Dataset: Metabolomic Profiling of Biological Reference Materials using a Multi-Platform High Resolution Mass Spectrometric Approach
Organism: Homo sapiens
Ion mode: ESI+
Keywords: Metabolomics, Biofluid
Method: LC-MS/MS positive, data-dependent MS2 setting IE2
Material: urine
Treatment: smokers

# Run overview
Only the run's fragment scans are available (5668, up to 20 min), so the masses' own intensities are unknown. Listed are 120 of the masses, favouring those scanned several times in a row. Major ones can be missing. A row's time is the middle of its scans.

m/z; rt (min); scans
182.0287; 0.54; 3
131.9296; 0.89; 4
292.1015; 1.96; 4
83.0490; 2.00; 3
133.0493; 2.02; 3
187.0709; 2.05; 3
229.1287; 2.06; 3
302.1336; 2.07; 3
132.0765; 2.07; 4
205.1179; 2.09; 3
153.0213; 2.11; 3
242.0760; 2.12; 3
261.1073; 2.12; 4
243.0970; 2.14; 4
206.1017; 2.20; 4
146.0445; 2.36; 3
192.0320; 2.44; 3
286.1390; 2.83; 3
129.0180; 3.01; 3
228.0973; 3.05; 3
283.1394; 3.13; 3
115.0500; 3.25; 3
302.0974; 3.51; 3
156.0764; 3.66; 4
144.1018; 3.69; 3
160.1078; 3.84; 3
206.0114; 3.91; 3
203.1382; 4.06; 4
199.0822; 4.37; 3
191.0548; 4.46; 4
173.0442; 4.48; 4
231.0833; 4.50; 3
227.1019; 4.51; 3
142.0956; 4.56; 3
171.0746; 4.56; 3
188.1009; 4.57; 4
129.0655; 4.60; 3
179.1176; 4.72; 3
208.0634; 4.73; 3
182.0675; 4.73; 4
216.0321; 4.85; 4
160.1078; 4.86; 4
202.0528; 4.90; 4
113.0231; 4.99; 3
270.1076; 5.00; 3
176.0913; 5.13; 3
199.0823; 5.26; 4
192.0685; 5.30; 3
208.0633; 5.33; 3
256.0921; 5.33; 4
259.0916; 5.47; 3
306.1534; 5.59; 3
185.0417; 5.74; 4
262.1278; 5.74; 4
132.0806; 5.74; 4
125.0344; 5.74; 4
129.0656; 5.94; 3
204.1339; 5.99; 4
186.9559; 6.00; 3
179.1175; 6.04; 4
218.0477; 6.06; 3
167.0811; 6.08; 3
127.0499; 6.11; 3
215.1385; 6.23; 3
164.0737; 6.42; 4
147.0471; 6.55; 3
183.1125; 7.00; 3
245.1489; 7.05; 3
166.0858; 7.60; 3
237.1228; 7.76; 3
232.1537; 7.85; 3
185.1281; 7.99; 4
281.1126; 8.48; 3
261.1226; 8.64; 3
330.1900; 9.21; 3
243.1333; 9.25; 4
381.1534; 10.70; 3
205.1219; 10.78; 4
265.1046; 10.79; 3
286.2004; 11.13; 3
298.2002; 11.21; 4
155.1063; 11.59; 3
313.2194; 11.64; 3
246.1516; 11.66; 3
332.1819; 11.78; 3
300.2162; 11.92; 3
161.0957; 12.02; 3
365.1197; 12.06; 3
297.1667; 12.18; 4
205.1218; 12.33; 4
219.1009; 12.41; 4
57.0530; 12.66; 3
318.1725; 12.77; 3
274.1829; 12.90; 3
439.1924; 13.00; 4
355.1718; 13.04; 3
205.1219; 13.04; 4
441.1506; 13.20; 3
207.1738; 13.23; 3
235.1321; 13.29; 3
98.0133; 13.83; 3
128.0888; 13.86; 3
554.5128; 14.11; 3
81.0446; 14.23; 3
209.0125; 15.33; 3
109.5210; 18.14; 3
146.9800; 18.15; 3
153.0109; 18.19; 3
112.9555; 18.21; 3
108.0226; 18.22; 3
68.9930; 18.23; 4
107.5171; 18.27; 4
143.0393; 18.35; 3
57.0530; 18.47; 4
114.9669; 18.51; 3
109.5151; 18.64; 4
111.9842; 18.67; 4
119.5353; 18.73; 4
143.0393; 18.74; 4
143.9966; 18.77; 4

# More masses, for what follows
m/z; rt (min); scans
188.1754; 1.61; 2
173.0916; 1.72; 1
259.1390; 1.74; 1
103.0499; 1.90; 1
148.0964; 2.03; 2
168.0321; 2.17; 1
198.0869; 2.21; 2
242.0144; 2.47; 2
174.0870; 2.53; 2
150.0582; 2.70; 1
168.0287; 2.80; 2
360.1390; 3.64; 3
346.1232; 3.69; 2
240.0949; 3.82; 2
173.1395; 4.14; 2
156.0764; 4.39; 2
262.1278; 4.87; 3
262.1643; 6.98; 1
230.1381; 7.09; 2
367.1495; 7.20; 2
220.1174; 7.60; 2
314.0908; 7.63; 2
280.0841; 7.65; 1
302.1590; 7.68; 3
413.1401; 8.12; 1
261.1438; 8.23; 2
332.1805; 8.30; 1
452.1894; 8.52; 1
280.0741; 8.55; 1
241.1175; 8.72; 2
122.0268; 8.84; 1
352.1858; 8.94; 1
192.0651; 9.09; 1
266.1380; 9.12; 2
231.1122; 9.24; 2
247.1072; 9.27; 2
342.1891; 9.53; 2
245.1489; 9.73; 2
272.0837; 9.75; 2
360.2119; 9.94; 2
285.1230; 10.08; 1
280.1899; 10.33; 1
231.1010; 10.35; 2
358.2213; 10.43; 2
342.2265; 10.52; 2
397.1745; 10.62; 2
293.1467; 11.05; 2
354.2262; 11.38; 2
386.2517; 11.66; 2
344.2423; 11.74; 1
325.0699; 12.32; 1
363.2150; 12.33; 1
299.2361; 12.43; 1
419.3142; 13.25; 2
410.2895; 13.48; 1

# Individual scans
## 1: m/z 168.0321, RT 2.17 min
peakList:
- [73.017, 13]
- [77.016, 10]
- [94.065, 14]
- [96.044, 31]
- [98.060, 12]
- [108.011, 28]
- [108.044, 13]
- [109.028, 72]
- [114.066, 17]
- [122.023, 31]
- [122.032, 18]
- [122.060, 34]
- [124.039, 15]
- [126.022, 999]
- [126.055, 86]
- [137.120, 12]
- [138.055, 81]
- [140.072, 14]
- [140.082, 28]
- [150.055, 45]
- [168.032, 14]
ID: Tentatively N-Acetyltaurine, CC(=O)NCCS(=O)(=O)O (C4H9NO4S, [M+H]+).
Fragment ions:
168.032 = precursor
126.022 = C2H8NO3S+ (C2H2O lost)
Structure candidates for C4H9NO4S [M+H]+, most likely first:
0.70 N-Acetyltaurine, CC(=O)NCCS(=O)(=O)O
0.30 none of these

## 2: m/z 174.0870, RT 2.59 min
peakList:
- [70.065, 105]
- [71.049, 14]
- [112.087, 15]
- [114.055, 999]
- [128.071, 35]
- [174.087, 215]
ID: Tentatively 2-oxoarginine, N=C(N)NCCCC(=O)C(=O)O (C6H11N3O3, [M+H]+). Class: Carboxylic acids and derivatives.
Fragment ions:
174.087 = precursor
114.055 = C5H8NO2+ (CH4N2O lost)
70.065 = C4H8N+ (C2H4N2O3 lost)
Structure candidates for C6H11N3O3 [M+H]+, most likely first:
0.69 2-oxoarginine, N=C(N)NCCCC(=O)C(=O)O
0.31 none of these

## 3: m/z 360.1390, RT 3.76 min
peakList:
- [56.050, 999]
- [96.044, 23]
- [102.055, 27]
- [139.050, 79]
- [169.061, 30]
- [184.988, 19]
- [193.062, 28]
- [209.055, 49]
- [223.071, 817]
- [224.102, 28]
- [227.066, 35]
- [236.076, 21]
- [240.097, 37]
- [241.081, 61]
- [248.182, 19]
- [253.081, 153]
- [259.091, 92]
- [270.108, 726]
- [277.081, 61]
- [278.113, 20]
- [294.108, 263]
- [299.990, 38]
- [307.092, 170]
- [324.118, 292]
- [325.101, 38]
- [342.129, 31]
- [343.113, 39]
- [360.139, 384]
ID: [M+H]+ of C14H21N3O8; a weak lead is Cn1cc(C2OC(CO)C(O)C2O)c(=O)n(CCC(N)C(=O)O)c1=O or something close to it.
Fragment ions:
360.139 = precursor
324.118 = C14H18N3O6+ (2 H2O lost)
307.092 = C14H15N2O6+ (2 H2O + NH3 lost)
294.108 = C13H16N3O5+
277.081 = C13H13N2O5+
270.108 = C11H16N3O5+ (C3H6O3 lost)
259.091 = C10H15N2O6+ (C4H7NO2 lost)
253.081 = C11H13N2O5+ (C3H9NO3 lost)
241.081 = C10H13N2O5+ (C4H9NO3 lost)
223.071 = C10H11N2O4+ (C4H11NO4 lost)
209.055 = C9H9N2O4+ (C5H13NO4 lost)
139.050 = C6H7N2O2+
56.050 = C3H6N+
Structure candidates for C14H21N3O8 [M+H]+, most likely first:
0.32 Cn1cc(C2OC(CO)C(O)C2O)c(=O)n(CCC(N)C(=O)O)c1=O
0.08 CC1(c2c[nH]c(=O)n(CCC(N)C(=O)O)c2=O)OC(CO)C(O)C1O
0.07 CC1(C2OC(CO)C(O)C2O)C=NC(=O)N(CCC(N)C(=O)O)C1=O
0.53 none of these

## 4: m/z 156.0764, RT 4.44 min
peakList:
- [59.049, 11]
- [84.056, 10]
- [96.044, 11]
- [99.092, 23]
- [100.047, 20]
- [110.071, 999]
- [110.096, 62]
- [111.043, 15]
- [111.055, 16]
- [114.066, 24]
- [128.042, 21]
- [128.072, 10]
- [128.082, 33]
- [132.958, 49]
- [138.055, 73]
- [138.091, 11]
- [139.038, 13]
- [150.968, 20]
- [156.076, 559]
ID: Likely histidine, NC(Cc1c[nH]cn1)C(=O)O (C6H9N3O2, [M+H]+). Class: Carboxylic acids and derivatives.
Fragment ions:
156.076 = precursor
110.071 = C5H8N3+ histidine immonium
Structure candidates for C6H9N3O2 [M+H]+, most likely first:
0.87 histidine, NC(Cc1c[nH]cn1)C(=O)O
0.13 none of these

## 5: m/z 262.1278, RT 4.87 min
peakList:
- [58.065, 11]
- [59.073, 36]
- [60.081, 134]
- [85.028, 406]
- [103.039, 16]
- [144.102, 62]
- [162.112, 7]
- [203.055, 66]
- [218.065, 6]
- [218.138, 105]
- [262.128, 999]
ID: acylcarnitine; CAR 4:1;O2; C11H19NO6; [M+H]+.
Fragment ions:
262.128 = precursor
218.138 = C10H20NO4+ (CO2 lost)
203.055 = C8H11O6+ (C3H9N lost)
144.102 = C7H14NO2+ (C4H6O4 lost)
85.028 = C4H5O2+ (C7H15NO4 lost)
60.081 = C3H10N+

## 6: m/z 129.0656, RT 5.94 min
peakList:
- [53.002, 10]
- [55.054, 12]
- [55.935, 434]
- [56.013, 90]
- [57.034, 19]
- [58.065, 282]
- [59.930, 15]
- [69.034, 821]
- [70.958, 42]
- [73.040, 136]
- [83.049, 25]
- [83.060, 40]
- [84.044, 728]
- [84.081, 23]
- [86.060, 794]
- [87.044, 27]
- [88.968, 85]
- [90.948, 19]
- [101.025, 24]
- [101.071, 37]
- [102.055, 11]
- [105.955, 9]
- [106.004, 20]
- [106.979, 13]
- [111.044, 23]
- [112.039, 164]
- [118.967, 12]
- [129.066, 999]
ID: C5H8N2O2, seen as [M+H]+. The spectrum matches 5,6-dihydro thymine, CC1CNC(=O)NC1=O (MSI level 2).
Fragment ions:
129.066 = precursor
112.039 = C5H6NO2+ (NH3 lost)
101.071 = C4H9N2O+ (CO lost)
86.060 = C4H8NO+ (HNCO lost)
84.044 = C4H6NO+ (CH3NO lost)
73.040 = C2H5N2O+ (C3H4O lost)
69.034 = C4H5O+ (CH4N2O lost)
58.065 = C3H8N+ (C2HNO2 lost)
56.013 = C2H2NO+ (C3H7NO lost)

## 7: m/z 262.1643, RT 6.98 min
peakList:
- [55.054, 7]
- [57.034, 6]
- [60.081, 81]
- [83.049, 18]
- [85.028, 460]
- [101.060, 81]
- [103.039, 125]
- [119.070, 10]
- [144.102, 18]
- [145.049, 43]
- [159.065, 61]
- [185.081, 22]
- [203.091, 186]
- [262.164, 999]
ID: Level 3: CAR 5:0;O | C12H23NO5 | [M+H]+.
Fragment ions:
262.164 = precursor
203.091 = C9H15O5+ (C3H9N lost)
185.081 = C9H13O4+
159.065 = C7H11O4+ (C5H13NO lost)
145.049 = C6H9O4+ (C6H15NO lost)
103.039 = C4H7O3+ (C8H17NO2 lost)
101.060 = C5H9O2+ (C7H15NO3 lost)
85.028 = C4H5O2+ (C8H19NO3 lost)
60.081 = C3H10N+

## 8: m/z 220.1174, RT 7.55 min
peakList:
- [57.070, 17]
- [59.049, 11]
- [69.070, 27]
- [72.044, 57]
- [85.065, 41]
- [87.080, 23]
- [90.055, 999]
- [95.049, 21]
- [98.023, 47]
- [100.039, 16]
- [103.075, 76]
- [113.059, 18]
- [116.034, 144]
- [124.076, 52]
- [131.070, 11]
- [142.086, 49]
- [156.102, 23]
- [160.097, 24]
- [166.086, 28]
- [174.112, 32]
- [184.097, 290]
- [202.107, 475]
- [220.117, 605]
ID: C9H17NO5, seen as [M+H]+. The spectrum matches pantothenic acid, CC(C)(CO)C(O)C(=O)NCCC(=O)O (MSI level 2).
Fragment ions:
220.117 = precursor
202.107 = C9H16NO4+ (H2O lost)
184.097 = C9H14NO3+ (2 H2O lost)
174.112 = C8H16NO3+ (CH2O2 lost)
166.086 = C9H12NO2+ (3 H2O lost)
160.097 = C7H14NO3+ (piece *CNC(=O)C(O)C(C)(C)CO)
156.102 = C8H14NO2+ (CH2O2 + H2O lost)
142.086 = C7H12NO2+ (C2H6O3 lost)
131.070 = C6H11O3+ (piece *C(=O)C(O)C(C)(C)CO)
124.076 = C7H10NO+
116.034 = C4H6NO3+ (piece *C(=O)NCCC(=O)O)
113.059 = C6H9O2+ (C3H9NO3 lost)
103.075 = C5H11O2+ (piece *C(O)C(C)(C)CO)
100.039 = C4H6NO2+ (C5H12O3 lost)
98.023 = C4H4NO2+
95.049 = C6H7O+
90.055 = C3H8NO2+ (C6H10O3 lost)
87.080 = C5H11O+ (C4H7NO4 lost)
85.065 = C5H9O+ (C4H9NO4 lost)
72.044 = C3H6NO+ (C6H12O4 lost)
69.070 = C5H9+ (C4H9NO5 lost)
59.049 = C3H7O+ (C6H11NO4 lost)
57.070 = C4H9+ (C5H9NO5 lost)

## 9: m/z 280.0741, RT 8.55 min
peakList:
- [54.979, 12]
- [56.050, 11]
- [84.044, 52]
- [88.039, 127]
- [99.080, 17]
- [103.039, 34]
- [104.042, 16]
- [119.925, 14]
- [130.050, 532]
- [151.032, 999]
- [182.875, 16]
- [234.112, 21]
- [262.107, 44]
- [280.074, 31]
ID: Likely 2-acetamido-3-(1H-benzimidazol-2-ylsulfanyl)propanoic acid, CC(=O)NC(CSc1nc2ccccc2[nH]1)C(=O)O (C12H13N3O3S, [M+H]+).
Fragment ions:
280.074 = precursor
151.032 = C7H7N2S+ (piece *Sc1nc2ccccc2[nH]1)
130.050 = C5H8NO3+ (piece *CC(NC(C)=O)C(=O)O)
88.039 = C3H6NO2+ (C9H8N2OS lost)
84.044 = C4H6NO+ (C8H8N2O2S lost)
Structure candidates for C12H13N3O3S [M+H]+, most likely first:
0.75 2-acetamido-3-(1H-benzimidazol-2-ylsulfanyl)propanoic acid, CC(=O)NC(CSc1nc2ccccc2[nH]1)C(=O)O
0.25 none of these

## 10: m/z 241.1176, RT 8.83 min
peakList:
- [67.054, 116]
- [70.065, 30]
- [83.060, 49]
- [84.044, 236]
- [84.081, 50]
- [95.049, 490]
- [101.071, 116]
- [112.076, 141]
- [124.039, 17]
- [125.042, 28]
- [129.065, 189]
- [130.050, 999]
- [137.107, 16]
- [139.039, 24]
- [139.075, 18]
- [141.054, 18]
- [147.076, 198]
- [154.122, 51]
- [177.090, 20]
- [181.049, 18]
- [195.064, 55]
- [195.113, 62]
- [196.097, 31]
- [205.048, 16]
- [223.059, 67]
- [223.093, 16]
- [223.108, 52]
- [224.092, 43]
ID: [M+H]+ of C11H16N2O4; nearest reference CC=CC=CC(=O)NC(CCC(N)=O)C(=O)O, or a close isomer.
Fragment ions:
224.092 = C11H14NO4+ (NH3 lost)
196.097 = C10H14NO3+ (CH3NO lost)
195.113 = C10H15N2O2+ (CH2O2 lost)
147.076 = C5H11N2O3+ (C6H6O lost)
130.050 = C5H8NO3+ (C6H9NO lost)
129.065 = C5H9N2O2+ (C6H8O2 lost)
112.076 = C6H10NO+ (C5H7NO3 lost)
101.071 = C4H9N2O+ (C7H8O3 lost)
95.049 = C6H7O+ (C5H10N2O3 lost)
84.044 = C4H6NO+ (C7H11NO3 lost)
83.060 = C4H7N2+ (C7H10O4 lost)
70.065 = C4H8N+ (C7H9NO4 lost)
67.054 = C5H7+ (C6H10N2O4 lost)

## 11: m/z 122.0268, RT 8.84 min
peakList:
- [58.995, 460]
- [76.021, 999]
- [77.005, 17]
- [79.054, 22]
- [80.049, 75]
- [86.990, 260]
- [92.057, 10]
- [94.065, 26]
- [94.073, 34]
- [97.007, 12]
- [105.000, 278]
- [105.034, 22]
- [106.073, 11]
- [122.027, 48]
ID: Putatively Cysteine (C3H7NO2S, [M+H]+): NC(CS)C(=O)O.
Fragment ions:
122.027 = precursor
105.000 = C3H5O2S+ (NH3 lost)
86.990 = C3H3OS+ (H2O + NH3 lost)
76.021 = C2H6NS+ (CH2O2 lost)
58.995 = C2H3S+ (CH5NO2 lost)

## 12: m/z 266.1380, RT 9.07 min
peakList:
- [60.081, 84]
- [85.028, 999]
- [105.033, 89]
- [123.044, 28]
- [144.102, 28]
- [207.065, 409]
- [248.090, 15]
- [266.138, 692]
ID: [M]+ of Benzoyl-carnitine (C14H20NO4); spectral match. C[N+](C)(C)CC(CC(=O)O)OC(=O)c1ccccc1.
Fragment ions:
266.138 = precursor
207.065 = C11H11O4+ (piece *CC(CC(=O)O)OC(=O)c1ccccc1)
144.102 = C7H14NO2+ (C7H6O2 lost)
123.044 = C7H7O2+ (piece *OC(=O)c1ccccc1)
105.033 = C7H5O+ benzoyl
85.028 = C4H5O2+ acylcarnitine marker
60.081 = C3H10N+ protonated trimethylamine

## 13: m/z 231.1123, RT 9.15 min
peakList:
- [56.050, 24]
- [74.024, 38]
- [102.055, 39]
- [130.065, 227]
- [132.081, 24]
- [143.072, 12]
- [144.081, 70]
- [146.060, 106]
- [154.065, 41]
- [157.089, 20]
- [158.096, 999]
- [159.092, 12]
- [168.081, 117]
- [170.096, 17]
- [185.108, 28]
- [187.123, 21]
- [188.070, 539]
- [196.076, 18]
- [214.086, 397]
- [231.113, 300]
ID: [M+H]+ of Tetrahydroharman-3-carboxylic acid (C13H14N2O2); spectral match. CC1NC(C(=O)O)Cc2c1[nH]c1ccccc21.
Fragment ions:
231.113 = precursor
214.086 = C13H12NO2+ (NH3 lost)
196.076 = C13H10NO+ (H2O + NH3 lost)
188.070 = C11H10NO2+ (C2H5N lost)
187.123 = C12H15N2+ (CO2 lost)
185.108 = C12H13N2+ (CH2O2 lost)
170.096 = C12H12N+ (CH3NO2 lost)
168.081 = C12H10N+ (CH5NO2 lost)
159.092 = C10H11N2+ tryptophan immonium
158.096 = C11H12N+ (C2H3NO2 lost)
154.065 = C11H8N+ (C2H7NO2 lost)
146.060 = C9H8NO+ (C4H7NO lost)
144.081 = C10H10N+ (C3H5NO2 lost)
132.081 = C9H10N+ (C4H5NO2 lost)
130.065 = C9H8N+ indolylmethyl (quinolinium)
102.055 = C4H8NO2+ (C9H7N lost)
74.024 = C2H4NO2+ (C11H11N lost)
56.050 = C3H6N+ (C10H9NO2 lost)

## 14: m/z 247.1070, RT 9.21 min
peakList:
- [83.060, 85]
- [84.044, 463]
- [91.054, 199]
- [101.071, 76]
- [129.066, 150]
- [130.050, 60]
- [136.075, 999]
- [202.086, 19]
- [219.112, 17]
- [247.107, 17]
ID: Likely Phenylacetylglutamine, NC(=O)CCC(NC(=O)Cc1ccccc1)C(=O)O (C13H16N2O4, [M+H-H2O]+).
Fragment ions:
247.107 = precursor
136.075 = C8H10NO+ (piece *NC(=O)Cc1ccccc1)
130.050 = C5H8NO3+ (piece *C(CCC(N)=O)C(=O)O)
129.066 = C5H9N2O2+ (C8H6O lost)
101.071 = C4H9N2O+ (C9H6O2 lost)
91.054 = C7H7+ benzyl/tropylium
84.044 = C4H6NO+ (C9H9NO2 lost)
83.060 = C4H7N2+ (C9H8O3 lost)
Structure candidates, most likely first:
0.88 Phenylacetylglutamine, NC(=O)CCC(NC(=O)Cc1ccccc1)C(=O)O as [M+H-H2O]+
0.07 Antineoplaston A10, O=C1CCC(NC(=O)Cc2ccccc2)C(=O)N1 as [M+H]+
0.05 none of these

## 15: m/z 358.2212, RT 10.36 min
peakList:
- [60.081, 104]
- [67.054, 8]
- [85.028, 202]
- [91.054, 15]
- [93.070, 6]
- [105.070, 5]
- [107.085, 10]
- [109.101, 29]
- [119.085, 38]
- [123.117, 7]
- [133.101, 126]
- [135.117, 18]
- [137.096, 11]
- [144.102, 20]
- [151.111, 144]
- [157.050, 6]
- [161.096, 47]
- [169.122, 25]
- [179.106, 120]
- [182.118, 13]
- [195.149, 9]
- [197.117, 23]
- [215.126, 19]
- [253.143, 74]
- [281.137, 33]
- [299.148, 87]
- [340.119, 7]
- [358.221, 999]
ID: CAR 11:2;O2, C18H31NO6, [M+H]+; acylcarnitine by its class-specific fragments.
Fragment ions:
358.221 = precursor
299.148 = C15H23O6+ (C3H9N lost)
281.137 = C15H21O5+
253.143 = C14H21O4+ (C4H11NO2 lost)
197.117 = C11H17O3+ (C7H15NO3 lost)
182.118 = C10H16NO2+ (C8H16O4 lost)
179.106 = C11H15O2+ (C7H17NO4 lost)
169.122 = C10H17O2+ (C8H15NO4 lost)
161.096 = C11H13O+
151.111 = C10H15O+
144.102 = C7H14NO2+
137.096 = C9H13O+
135.117 = C10H15+
133.101 = C10H13+
119.085 = C9H11+
109.101 = C8H13+
107.085 = C8H11+
91.054 = C7H7+
85.028 = C4H5O2+
60.081 = C3H10N+

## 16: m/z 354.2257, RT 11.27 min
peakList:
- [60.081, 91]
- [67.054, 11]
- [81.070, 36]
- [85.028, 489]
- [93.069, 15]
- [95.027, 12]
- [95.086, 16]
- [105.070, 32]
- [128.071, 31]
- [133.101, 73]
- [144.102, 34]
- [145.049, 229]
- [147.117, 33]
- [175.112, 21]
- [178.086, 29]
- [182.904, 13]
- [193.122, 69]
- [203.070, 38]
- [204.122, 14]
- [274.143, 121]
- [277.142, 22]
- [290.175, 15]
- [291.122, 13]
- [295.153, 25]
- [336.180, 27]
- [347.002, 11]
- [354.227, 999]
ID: Lipid: CAR 12:3;O (C19H31NO5, [M+H]+). The places of the oxygens and of any double bond are not determined.
Fragment ions:
354.227 = precursor
295.153 = C16H23O5+ (C3H9N lost)
274.143 = C16H20NO3+
193.122 = C12H17O2+ (C7H15NO3 lost)
178.086 = C10H12NO2+ (C9H20O3 lost)
175.112 = C12H15O+ (C7H17NO4 lost)
147.117 = C11H15+
145.049 = C6H9O4+
144.102 = C7H14NO2+
133.101 = C10H13+
128.071 = C6H10NO2+
105.070 = C8H9+
85.028 = C4H5O2+
81.070 = C6H9+
60.081 = C3H10N+

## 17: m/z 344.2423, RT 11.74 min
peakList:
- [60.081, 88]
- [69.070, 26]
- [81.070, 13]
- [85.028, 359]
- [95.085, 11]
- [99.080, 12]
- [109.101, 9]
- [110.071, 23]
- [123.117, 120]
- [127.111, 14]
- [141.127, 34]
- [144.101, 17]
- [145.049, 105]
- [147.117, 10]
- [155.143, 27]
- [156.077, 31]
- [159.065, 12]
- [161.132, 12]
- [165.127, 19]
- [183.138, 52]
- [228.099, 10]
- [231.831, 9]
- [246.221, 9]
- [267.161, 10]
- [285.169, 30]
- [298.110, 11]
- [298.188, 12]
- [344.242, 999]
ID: acylcarnitine; CAR 11:1;O; C18H33NO5; [M+H]+. The places of the oxygens and of any double bond are not determined.
Fragment ions:
344.242 = precursor
285.169 = C15H25O5+ (C3H9N lost)
183.138 = C11H19O2+ (C7H15NO3 lost)
165.127 = C11H17O+ (C7H17NO4 lost)
155.143 = C10H19O+ (C8H15NO4 lost)
145.049 = C6H9O4+ (C12H25NO lost)
144.101 = C7H14NO2+
141.127 = C9H17O+
123.117 = C9H15+
85.028 = C4H5O2+
69.070 = C5H9+
60.081 = C3H10N+

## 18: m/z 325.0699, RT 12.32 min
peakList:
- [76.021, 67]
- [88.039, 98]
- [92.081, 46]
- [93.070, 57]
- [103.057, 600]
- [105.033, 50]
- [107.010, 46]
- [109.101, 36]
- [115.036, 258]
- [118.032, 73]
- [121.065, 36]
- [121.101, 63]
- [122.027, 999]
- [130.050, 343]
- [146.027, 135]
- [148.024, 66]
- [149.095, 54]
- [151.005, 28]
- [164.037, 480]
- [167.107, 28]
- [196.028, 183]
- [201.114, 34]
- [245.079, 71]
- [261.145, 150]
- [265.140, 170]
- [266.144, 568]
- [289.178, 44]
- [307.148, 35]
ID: Tentatively CSCCCCNC(=S)SCC(NC(C)=O)C(=O)O (C11H20N2O3S3, [M+H]+).
Fragment ions:
196.028 = C6H14NS3+ (C5H7NO3 lost)
164.037 = C5H10NO3S+ (C6H11NS2 lost)
149.095 = C10H13O+
148.024 = C5H10NS2+ (C6H11NO3S lost)
146.027 = C5H8NO2S+ (C6H13NOS2 lost)
130.050 = C5H8NO3+ (C6H13NS3 lost)
122.027 = C3H8NO2S+
121.101 = C9H13+
118.032 = C4H8NOS+
105.033 = C7H5O+
103.057 = C5H11S+
93.070 = C7H9+
88.039 = C3H6NO2+
76.021 = C2H6NS+
Structure candidates for C11H20N2O3S3 [M+H]+, most likely first:
0.59 CSCCCCNC(=S)SCC(NC(C)=O)C(=O)O
0.41 none of these

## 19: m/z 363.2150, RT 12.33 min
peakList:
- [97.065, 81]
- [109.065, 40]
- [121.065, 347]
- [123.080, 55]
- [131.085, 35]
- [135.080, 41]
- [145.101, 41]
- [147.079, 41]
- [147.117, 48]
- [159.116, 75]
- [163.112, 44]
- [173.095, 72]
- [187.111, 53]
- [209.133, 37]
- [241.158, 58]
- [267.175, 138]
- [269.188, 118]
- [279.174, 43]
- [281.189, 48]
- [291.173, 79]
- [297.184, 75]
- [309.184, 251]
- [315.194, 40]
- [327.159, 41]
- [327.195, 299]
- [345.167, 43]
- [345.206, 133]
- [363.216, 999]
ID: Tentative: Hydrocortisone (C21H30O5, [M+H]+), CC12CCC(=O)C=C1CCC1C2C(O)CC2(C)C1CCC2(O)C(=O)CO, or a close isomer.
Fragment ions:
363.216 = precursor
345.206 = C21H29O4+ (H2O lost)
327.195 = C21H27O3+ (2 H2O lost)
315.194 = C20H27O3+ (CH4O2 lost)
309.184 = C21H25O2+ (3 H2O lost)
297.184 = C20H25O2+
291.173 = C21H23O+
281.189 = C20H25O+
279.174 = C20H23O+
267.175 = C19H23O+
241.158 = C17H21O+ (C4H10O4 lost)
187.111 = C13H15O+ (C8H16O4 lost)
173.095 = C12H13O+ (C9H18O4 lost)
163.112 = C11H15O+
159.116 = C12H15+
147.117 = C11H15+
147.079 = C10H11O+
145.101 = C11H13+
135.080 = C9H11O+
123.080 = C8H11O+
121.065 = C8H9O+
109.065 = C7H9O+
97.065 = C6H9O+

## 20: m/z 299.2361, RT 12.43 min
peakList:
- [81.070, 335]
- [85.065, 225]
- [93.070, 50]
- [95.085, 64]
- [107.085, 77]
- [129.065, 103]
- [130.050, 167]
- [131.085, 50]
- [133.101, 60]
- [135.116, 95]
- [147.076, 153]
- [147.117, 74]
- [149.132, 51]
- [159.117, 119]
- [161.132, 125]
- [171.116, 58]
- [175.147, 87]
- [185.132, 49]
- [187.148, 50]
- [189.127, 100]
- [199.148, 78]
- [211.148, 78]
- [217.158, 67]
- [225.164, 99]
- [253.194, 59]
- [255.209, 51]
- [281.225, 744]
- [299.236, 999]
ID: C21H32O2, seen as [M+H-H2O]+. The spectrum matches pregnenolone, CC(=O)C1CCC2C3CC=C4CC(O)CCC4(C)C3CCC12C (MSI level 2).
Fragment ions:
299.236 = precursor
281.225 = C21H29+ (H2O lost)
253.194 = C19H25+ (C2H6O lost)
225.164 = C17H21+ (C4H10O lost)
217.158 = C15H21O+ (C6H10 lost)
211.148 = C16H19+ (C5H12O lost)
199.148 = C15H19+ (C6H12O lost)
189.127 = C13H17O+ (C8H14 lost)
187.148 = C14H19+ (C7H12O lost)
185.132 = C14H17+ (C7H14O lost)
175.147 = C13H19+ (C8H12O lost)
171.116 = C13H15+ (C8H16O lost)
161.132 = C12H17+ (C9H14O lost)
159.117 = C12H15+ (C9H16O lost)
149.132 = C11H17+ (C10H14O lost)
147.117 = C11H15+ (C10H16O lost)
135.116 = C10H15+ (C11H16O lost)
133.101 = C10H13+ (C11H18O lost)
131.085 = C10H11+ (C11H20O lost)
107.085 = C8H11+ (C13H20O lost)
95.085 = C7H11+
93.070 = C7H9+
85.065 = C5H9O+
81.070 = C6H9+

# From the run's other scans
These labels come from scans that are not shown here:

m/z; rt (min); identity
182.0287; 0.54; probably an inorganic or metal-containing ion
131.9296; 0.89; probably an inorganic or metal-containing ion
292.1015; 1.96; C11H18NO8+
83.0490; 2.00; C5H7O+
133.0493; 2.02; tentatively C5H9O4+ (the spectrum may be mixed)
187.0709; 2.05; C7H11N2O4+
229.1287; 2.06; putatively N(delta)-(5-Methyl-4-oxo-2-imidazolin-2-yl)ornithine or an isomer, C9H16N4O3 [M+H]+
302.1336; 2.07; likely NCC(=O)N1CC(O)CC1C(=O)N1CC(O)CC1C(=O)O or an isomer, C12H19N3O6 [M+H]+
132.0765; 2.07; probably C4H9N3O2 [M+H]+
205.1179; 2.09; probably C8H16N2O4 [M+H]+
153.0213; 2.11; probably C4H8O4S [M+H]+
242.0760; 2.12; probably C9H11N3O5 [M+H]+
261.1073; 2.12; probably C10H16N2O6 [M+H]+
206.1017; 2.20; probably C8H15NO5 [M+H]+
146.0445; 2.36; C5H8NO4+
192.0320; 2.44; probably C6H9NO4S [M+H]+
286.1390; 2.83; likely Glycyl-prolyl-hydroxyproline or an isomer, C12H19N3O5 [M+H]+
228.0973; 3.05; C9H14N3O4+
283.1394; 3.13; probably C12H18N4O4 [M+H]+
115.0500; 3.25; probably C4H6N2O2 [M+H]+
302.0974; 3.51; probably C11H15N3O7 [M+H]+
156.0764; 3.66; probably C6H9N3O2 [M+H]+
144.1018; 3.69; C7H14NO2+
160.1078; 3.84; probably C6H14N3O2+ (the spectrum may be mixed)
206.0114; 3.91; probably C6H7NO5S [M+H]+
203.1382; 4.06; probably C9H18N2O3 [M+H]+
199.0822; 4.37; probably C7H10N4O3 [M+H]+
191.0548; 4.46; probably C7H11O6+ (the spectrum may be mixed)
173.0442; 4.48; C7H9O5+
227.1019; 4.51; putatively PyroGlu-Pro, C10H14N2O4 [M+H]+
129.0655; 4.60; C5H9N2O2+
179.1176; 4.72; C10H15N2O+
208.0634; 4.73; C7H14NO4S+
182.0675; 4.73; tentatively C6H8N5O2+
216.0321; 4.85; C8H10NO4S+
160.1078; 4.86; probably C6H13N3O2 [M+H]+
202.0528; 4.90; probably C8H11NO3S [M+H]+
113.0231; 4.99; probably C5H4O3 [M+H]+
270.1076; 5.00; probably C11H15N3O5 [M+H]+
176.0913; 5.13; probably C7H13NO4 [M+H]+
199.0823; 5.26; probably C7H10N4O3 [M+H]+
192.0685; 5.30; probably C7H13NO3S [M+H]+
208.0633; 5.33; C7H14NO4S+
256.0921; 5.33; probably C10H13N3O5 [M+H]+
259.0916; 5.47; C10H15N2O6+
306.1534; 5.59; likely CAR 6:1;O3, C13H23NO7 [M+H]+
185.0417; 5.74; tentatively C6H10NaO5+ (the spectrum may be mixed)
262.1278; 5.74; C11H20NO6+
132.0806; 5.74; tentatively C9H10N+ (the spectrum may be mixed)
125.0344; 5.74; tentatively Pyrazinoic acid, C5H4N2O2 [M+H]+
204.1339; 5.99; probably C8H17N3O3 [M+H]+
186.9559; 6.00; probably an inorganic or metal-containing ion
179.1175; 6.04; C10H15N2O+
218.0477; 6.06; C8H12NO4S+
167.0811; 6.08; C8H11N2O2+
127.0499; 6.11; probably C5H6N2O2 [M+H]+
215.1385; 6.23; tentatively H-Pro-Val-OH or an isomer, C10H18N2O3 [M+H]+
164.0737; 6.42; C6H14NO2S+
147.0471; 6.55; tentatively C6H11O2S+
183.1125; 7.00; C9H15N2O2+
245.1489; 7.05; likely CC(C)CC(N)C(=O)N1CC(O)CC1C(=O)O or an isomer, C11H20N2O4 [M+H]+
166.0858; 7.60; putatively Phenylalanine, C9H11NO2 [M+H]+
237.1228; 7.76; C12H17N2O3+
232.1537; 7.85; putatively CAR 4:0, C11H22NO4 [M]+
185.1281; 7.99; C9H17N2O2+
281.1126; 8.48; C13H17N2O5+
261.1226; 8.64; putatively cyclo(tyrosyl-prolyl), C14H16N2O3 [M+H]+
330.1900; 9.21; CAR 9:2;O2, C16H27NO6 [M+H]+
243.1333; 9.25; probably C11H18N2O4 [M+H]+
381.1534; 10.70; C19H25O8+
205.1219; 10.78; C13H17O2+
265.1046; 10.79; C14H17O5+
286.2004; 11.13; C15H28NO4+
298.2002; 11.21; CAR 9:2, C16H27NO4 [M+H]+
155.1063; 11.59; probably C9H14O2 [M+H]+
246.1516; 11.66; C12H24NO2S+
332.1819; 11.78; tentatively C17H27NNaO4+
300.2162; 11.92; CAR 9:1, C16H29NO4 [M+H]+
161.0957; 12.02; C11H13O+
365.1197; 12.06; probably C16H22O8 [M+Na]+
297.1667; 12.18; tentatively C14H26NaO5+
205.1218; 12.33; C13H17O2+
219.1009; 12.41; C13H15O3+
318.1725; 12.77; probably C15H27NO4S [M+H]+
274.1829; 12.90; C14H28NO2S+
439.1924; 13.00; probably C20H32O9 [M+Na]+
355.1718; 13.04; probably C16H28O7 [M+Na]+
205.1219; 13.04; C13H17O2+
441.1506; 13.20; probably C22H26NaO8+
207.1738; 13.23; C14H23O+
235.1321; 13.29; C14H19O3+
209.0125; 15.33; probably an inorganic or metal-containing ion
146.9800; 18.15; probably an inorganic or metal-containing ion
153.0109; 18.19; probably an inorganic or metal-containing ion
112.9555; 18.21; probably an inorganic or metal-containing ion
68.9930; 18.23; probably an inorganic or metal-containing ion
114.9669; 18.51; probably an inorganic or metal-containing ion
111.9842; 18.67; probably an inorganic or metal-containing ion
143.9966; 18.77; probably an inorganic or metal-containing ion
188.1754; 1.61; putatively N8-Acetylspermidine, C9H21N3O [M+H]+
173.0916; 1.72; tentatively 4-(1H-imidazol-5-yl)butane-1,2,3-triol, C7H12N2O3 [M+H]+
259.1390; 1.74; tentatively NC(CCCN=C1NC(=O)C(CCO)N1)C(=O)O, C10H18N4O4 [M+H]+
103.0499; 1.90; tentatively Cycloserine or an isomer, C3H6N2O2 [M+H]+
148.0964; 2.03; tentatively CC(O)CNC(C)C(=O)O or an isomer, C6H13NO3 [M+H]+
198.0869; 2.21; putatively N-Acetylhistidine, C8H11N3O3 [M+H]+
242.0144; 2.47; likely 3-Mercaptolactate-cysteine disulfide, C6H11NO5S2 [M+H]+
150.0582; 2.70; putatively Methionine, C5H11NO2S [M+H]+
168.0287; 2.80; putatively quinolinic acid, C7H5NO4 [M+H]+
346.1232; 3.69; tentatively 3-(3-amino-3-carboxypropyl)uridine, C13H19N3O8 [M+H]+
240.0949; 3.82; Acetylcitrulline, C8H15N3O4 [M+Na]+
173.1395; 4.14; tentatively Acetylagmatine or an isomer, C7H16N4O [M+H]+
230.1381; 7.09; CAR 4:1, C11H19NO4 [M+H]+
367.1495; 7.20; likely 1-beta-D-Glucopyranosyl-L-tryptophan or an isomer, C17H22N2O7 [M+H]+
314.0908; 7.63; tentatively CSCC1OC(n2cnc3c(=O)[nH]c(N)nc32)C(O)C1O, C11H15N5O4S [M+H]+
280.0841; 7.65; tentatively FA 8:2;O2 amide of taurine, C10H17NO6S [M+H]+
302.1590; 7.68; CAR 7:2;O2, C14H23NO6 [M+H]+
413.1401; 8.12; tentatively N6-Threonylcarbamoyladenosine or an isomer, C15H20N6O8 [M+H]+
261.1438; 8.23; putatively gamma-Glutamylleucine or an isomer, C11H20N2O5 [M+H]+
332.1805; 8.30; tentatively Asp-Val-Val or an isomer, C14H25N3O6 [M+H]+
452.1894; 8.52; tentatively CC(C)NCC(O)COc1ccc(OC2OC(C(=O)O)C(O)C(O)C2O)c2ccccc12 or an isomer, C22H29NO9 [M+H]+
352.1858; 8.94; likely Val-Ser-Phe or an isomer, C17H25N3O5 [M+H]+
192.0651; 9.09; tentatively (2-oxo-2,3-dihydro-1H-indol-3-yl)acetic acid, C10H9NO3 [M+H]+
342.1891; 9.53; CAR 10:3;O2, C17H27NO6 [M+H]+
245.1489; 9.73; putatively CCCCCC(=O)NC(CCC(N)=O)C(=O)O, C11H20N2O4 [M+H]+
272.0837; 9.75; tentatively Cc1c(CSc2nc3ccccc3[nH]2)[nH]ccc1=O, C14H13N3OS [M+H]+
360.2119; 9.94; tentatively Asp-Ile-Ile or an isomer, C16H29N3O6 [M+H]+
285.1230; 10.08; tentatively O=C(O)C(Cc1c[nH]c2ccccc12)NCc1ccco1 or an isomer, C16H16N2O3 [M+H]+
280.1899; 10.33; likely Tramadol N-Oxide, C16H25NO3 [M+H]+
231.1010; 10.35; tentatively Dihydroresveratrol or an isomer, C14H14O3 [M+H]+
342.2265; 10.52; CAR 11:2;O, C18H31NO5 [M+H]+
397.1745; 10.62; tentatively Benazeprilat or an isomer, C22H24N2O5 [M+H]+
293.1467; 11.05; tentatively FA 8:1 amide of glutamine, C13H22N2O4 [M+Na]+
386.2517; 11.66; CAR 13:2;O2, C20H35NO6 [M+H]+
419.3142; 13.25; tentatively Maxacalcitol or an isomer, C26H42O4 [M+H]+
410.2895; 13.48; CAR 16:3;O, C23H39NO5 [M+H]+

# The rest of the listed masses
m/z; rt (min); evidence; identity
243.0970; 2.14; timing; probably [M+H-H2O]+ of the molecule that gives 261.1073 (C10H16N2O6)
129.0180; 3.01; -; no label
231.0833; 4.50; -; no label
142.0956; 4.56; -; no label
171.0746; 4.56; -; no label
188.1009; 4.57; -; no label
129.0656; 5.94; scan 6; putatively 5,6-dihydro thymine, C5H8N2O2 [M+H]+
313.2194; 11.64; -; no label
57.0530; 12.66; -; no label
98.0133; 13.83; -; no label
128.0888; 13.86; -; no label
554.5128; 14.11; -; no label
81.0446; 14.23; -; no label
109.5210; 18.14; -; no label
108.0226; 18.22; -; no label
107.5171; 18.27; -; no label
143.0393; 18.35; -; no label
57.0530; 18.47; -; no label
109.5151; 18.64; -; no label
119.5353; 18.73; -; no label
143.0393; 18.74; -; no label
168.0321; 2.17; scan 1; tentatively N-Acetyltaurine, C4H9NO4S [M+H]+
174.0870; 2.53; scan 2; tentatively 2-oxoarginine, C6H11N3O3 [M+H]+
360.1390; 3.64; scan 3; tentatively Cn1cc(C2OC(CO)C(O)C2O)c(=O)n(CCC(N)C(=O)O)c1=O or an isomer, C14H21N3O8 [M+H]+
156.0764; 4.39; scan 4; likely histidine, C6H9N3O2 [M+H]+
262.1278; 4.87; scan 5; CAR 4:1;O2, C11H19NO6 [M+H]+
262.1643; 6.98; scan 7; CAR 5:0;O, C12H23NO5 [M+H]+
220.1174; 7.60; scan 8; putatively pantothenic acid, C9H17NO5 [M+H]+
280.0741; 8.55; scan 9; likely 2-acetamido-3-(1H-benzimidazol-2-ylsulfanyl)propanoic acid, C12H13N3O3S [M+H]+
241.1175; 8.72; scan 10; tentatively CC=CC=CC(=O)NC(CCC(N)=O)C(=O)O or an isomer, C11H16N2O4 [M+H]+
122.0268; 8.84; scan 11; putatively Cysteine, C3H7NO2S [M+H]+
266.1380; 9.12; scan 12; putatively Benzoyl-carnitine, C14H20NO4 [M]+
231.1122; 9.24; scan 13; putatively Tetrahydroharman-3-carboxylic acid, C13H14N2O2 [M+H]+
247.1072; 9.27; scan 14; likely Phenylacetylglutamine, C13H16N2O4 [M+H-H2O]+
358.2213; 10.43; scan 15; CAR 11:2;O2, C18H31NO6 [M+H]+
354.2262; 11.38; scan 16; CAR 12:3;O, C19H31NO5 [M+H]+
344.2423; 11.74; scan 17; CAR 11:1;O, C18H33NO5 [M+H]+
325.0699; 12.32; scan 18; tentatively CSCCCCNC(=S)SCC(NC(C)=O)C(=O)O, C11H20N2O3S3 [M+H]+
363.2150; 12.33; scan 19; tentatively Hydrocortisone or an isomer, C21H30O5 [M+H]+
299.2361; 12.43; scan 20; putatively pregnenolone, C21H32O2 [M+H-H2O]+

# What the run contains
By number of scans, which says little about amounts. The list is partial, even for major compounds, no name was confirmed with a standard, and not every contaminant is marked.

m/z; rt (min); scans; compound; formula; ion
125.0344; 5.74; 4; tentatively Pyrazinoic acid; C5H4N2O2; [M+H]+
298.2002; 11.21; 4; CAR 9:2; C16H27NO4; [M+H]+
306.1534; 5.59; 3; likely CAR 6:1;O3; C13H23NO7; [M+H]+
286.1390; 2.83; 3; likely Glycyl-prolyl-hydroxyproline or an isomer; C12H19N3O5; [M+H]+
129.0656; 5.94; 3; putatively 5,6-dihydro thymine; C5H8N2O2; [M+H]+
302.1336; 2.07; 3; likely NCC(=O)N1CC(O)CC1C(=O)N1CC(O)CC1C(=O)O or an isomer; C12H19N3O6; [M+H]+
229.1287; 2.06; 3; putatively N(delta)-(5-Methyl-4-oxo-2-imidazolin-2-yl)ornithine or an isomer; C9H16N4O3; [M+H]+
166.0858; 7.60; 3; putatively Phenylalanine; C9H11NO2; [M+H]+
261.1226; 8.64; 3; putatively cyclo(tyrosyl-prolyl); C14H16N2O3; [M+H]+
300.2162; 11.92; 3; CAR 9:1; C16H29NO4; [M+H]+
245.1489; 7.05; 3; likely CC(C)CC(N)C(=O)N1CC(O)CC1C(=O)O or an isomer; C11H20N2O4; [M+H]+
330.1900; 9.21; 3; CAR 9:2;O2; C16H27NO6; [M+H]+
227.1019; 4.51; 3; putatively PyroGlu-Pro; C10H14N2O4; [M+H]+
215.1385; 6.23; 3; tentatively H-Pro-Val-OH or an isomer; C10H18N2O3; [M+H]+
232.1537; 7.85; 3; putatively CAR 4:0; C11H22NO4; [M]+
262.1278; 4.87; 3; CAR 4:1;O2; C11H19NO6; [M+H]+
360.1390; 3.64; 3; tentatively Cn1cc(C2OC(CO)C(O)C2O)c(=O)n(CCC(N)C(=O)O)c1=O or an isomer; C14H21N3O8; [M+H]+
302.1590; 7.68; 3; CAR 7:2;O2; C14H23NO6; [M+H]+
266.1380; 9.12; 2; putatively Benzoyl-carnitine; C14H20NO4; [M]+
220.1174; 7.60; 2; putatively pantothenic acid; C9H17NO5; [M+H]+
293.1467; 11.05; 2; tentatively FA 8:1 amide of glutamine; C13H22N2O4; [M+Na]+
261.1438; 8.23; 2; putatively gamma-Glutamylleucine or an isomer; C11H20N2O5; [M+H]+
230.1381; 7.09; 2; CAR 4:1; C11H19NO4; [M+H]+
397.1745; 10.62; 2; tentatively Benazeprilat or an isomer; C22H24N2O5; [M+H]+
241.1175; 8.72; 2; tentatively CC=CC=CC(=O)NC(CCC(N)=O)C(=O)O or an isomer; C11H16N2O4; [M+H]+
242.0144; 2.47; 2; likely 3-Mercaptolactate-cysteine disulfide; C6H11NO5S2; [M+H]+
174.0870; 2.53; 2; tentatively 2-oxoarginine; C6H11N3O3; [M+H]+
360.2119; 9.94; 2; tentatively Asp-Ile-Ile or an isomer; C16H29N3O6; [M+H]+
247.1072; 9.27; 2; likely Phenylacetylglutamine; C13H16N2O4; [M+H-H2O]+
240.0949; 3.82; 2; Acetylcitrulline; C8H15N3O4; [M+Na]+
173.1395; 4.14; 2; tentatively Acetylagmatine or an isomer; C7H16N4O; [M+H]+
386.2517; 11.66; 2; CAR 13:2;O2; C20H35NO6; [M+H]+
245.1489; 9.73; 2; putatively CCCCCC(=O)NC(CCC(N)=O)C(=O)O; C11H20N2O4; [M+H]+
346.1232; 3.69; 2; tentatively 3-(3-amino-3-carboxypropyl)uridine; C13H19N3O8; [M+H]+
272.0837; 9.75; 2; tentatively Cc1c(CSc2nc3ccccc3[nH]2)[nH]ccc1=O; C14H13N3OS; [M+H]+
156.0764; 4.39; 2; likely histidine; C6H9N3O2; [M+H]+
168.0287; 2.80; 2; putatively quinolinic acid; C7H5NO4; [M+H]+
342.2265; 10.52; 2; CAR 11:2;O; C18H31NO5; [M+H]+
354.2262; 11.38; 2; CAR 12:3;O; C19H31NO5; [M+H]+
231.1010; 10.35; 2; tentatively Dihydroresveratrol or an isomer; C14H14O3; [M+H]+
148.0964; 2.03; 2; tentatively CC(O)CNC(C)C(=O)O or an isomer; C6H13NO3; [M+H]+
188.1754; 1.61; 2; putatively N8-Acetylspermidine; C9H21N3O; [M+H]+
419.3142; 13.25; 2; tentatively Maxacalcitol or an isomer; C26H42O4; [M+H]+
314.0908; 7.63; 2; tentatively CSCC1OC(n2cnc3c(=O)[nH]c(N)nc32)C(O)C1O; C11H15N5O4S; [M+H]+
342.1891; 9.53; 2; CAR 10:3;O2; C17H27NO6; [M+H]+
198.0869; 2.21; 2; putatively N-Acetylhistidine; C8H11N3O3; [M+H]+
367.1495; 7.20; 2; likely 1-beta-D-Glucopyranosyl-L-tryptophan or an isomer; C17H22N2O7; [M+H]+
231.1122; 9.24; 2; putatively Tetrahydroharman-3-carboxylic acid; C13H14N2O2; [M+H]+
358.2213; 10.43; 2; CAR 11:2;O2; C18H31NO6; [M+H]+
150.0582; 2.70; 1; putatively Methionine; C5H11NO2S; [M+H]+
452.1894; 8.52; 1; tentatively CC(C)NCC(O)COc1ccc(OC2OC(C(=O)O)C(O)C(O)C2O)c2ccccc12 or an isomer; C22H29NO9; [M+H]+
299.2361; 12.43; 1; putatively pregnenolone; C21H32O2; [M+H-H2O]+
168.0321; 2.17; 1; tentatively N-Acetyltaurine; C4H9NO4S; [M+H]+
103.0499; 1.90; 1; tentatively Cycloserine or an isomer; C3H6N2O2; [M+H]+
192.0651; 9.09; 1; tentatively (2-oxo-2,3-dihydro-1H-indol-3-yl)acetic acid; C10H9NO3; [M+H]+
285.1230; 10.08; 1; tentatively O=C(O)C(Cc1c[nH]c2ccccc12)NCc1ccco1 or an isomer; C16H16N2O3; [M+H]+
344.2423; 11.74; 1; CAR 11:1;O; C18H33NO5; [M+H]+
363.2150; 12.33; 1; tentatively Hydrocortisone or an isomer; C21H30O5; [M+H]+
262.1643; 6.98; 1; CAR 5:0;O; C12H23NO5; [M+H]+
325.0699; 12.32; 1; tentatively CSCCCCNC(=S)SCC(NC(C)=O)C(=O)O; C11H20N2O3S3; [M+H]+
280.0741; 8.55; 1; likely 2-acetamido-3-(1H-benzimidazol-2-ylsulfanyl)propanoic acid; C12H13N3O3S; [M+H]+
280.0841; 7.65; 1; tentatively FA 8:2;O2 amide of taurine; C10H17NO6S; [M+H]+
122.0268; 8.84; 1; putatively Cysteine; C3H7NO2S; [M+H]+
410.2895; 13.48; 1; CAR 16:3;O; C23H39NO5; [M+H]+
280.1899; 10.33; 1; likely Tramadol N-Oxide; C16H25NO3; [M+H]+
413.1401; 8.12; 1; tentatively N6-Threonylcarbamoyladenosine or an isomer; C15H20N6O8; [M+H]+
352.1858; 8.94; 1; likely Val-Ser-Phe or an isomer; C17H25N3O5; [M+H]+
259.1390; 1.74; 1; tentatively NC(CCCN=C1NC(=O)C(CCO)N1)C(=O)O; C10H18N4O4; [M+H]+
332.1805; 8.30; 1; tentatively Asp-Val-Val or an isomer; C14H25N3O6; [M+H]+
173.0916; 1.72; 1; tentatively 4-(1H-imidazol-5-yl)butane-1,2,3-triol; C7H12N2O3; [M+H]+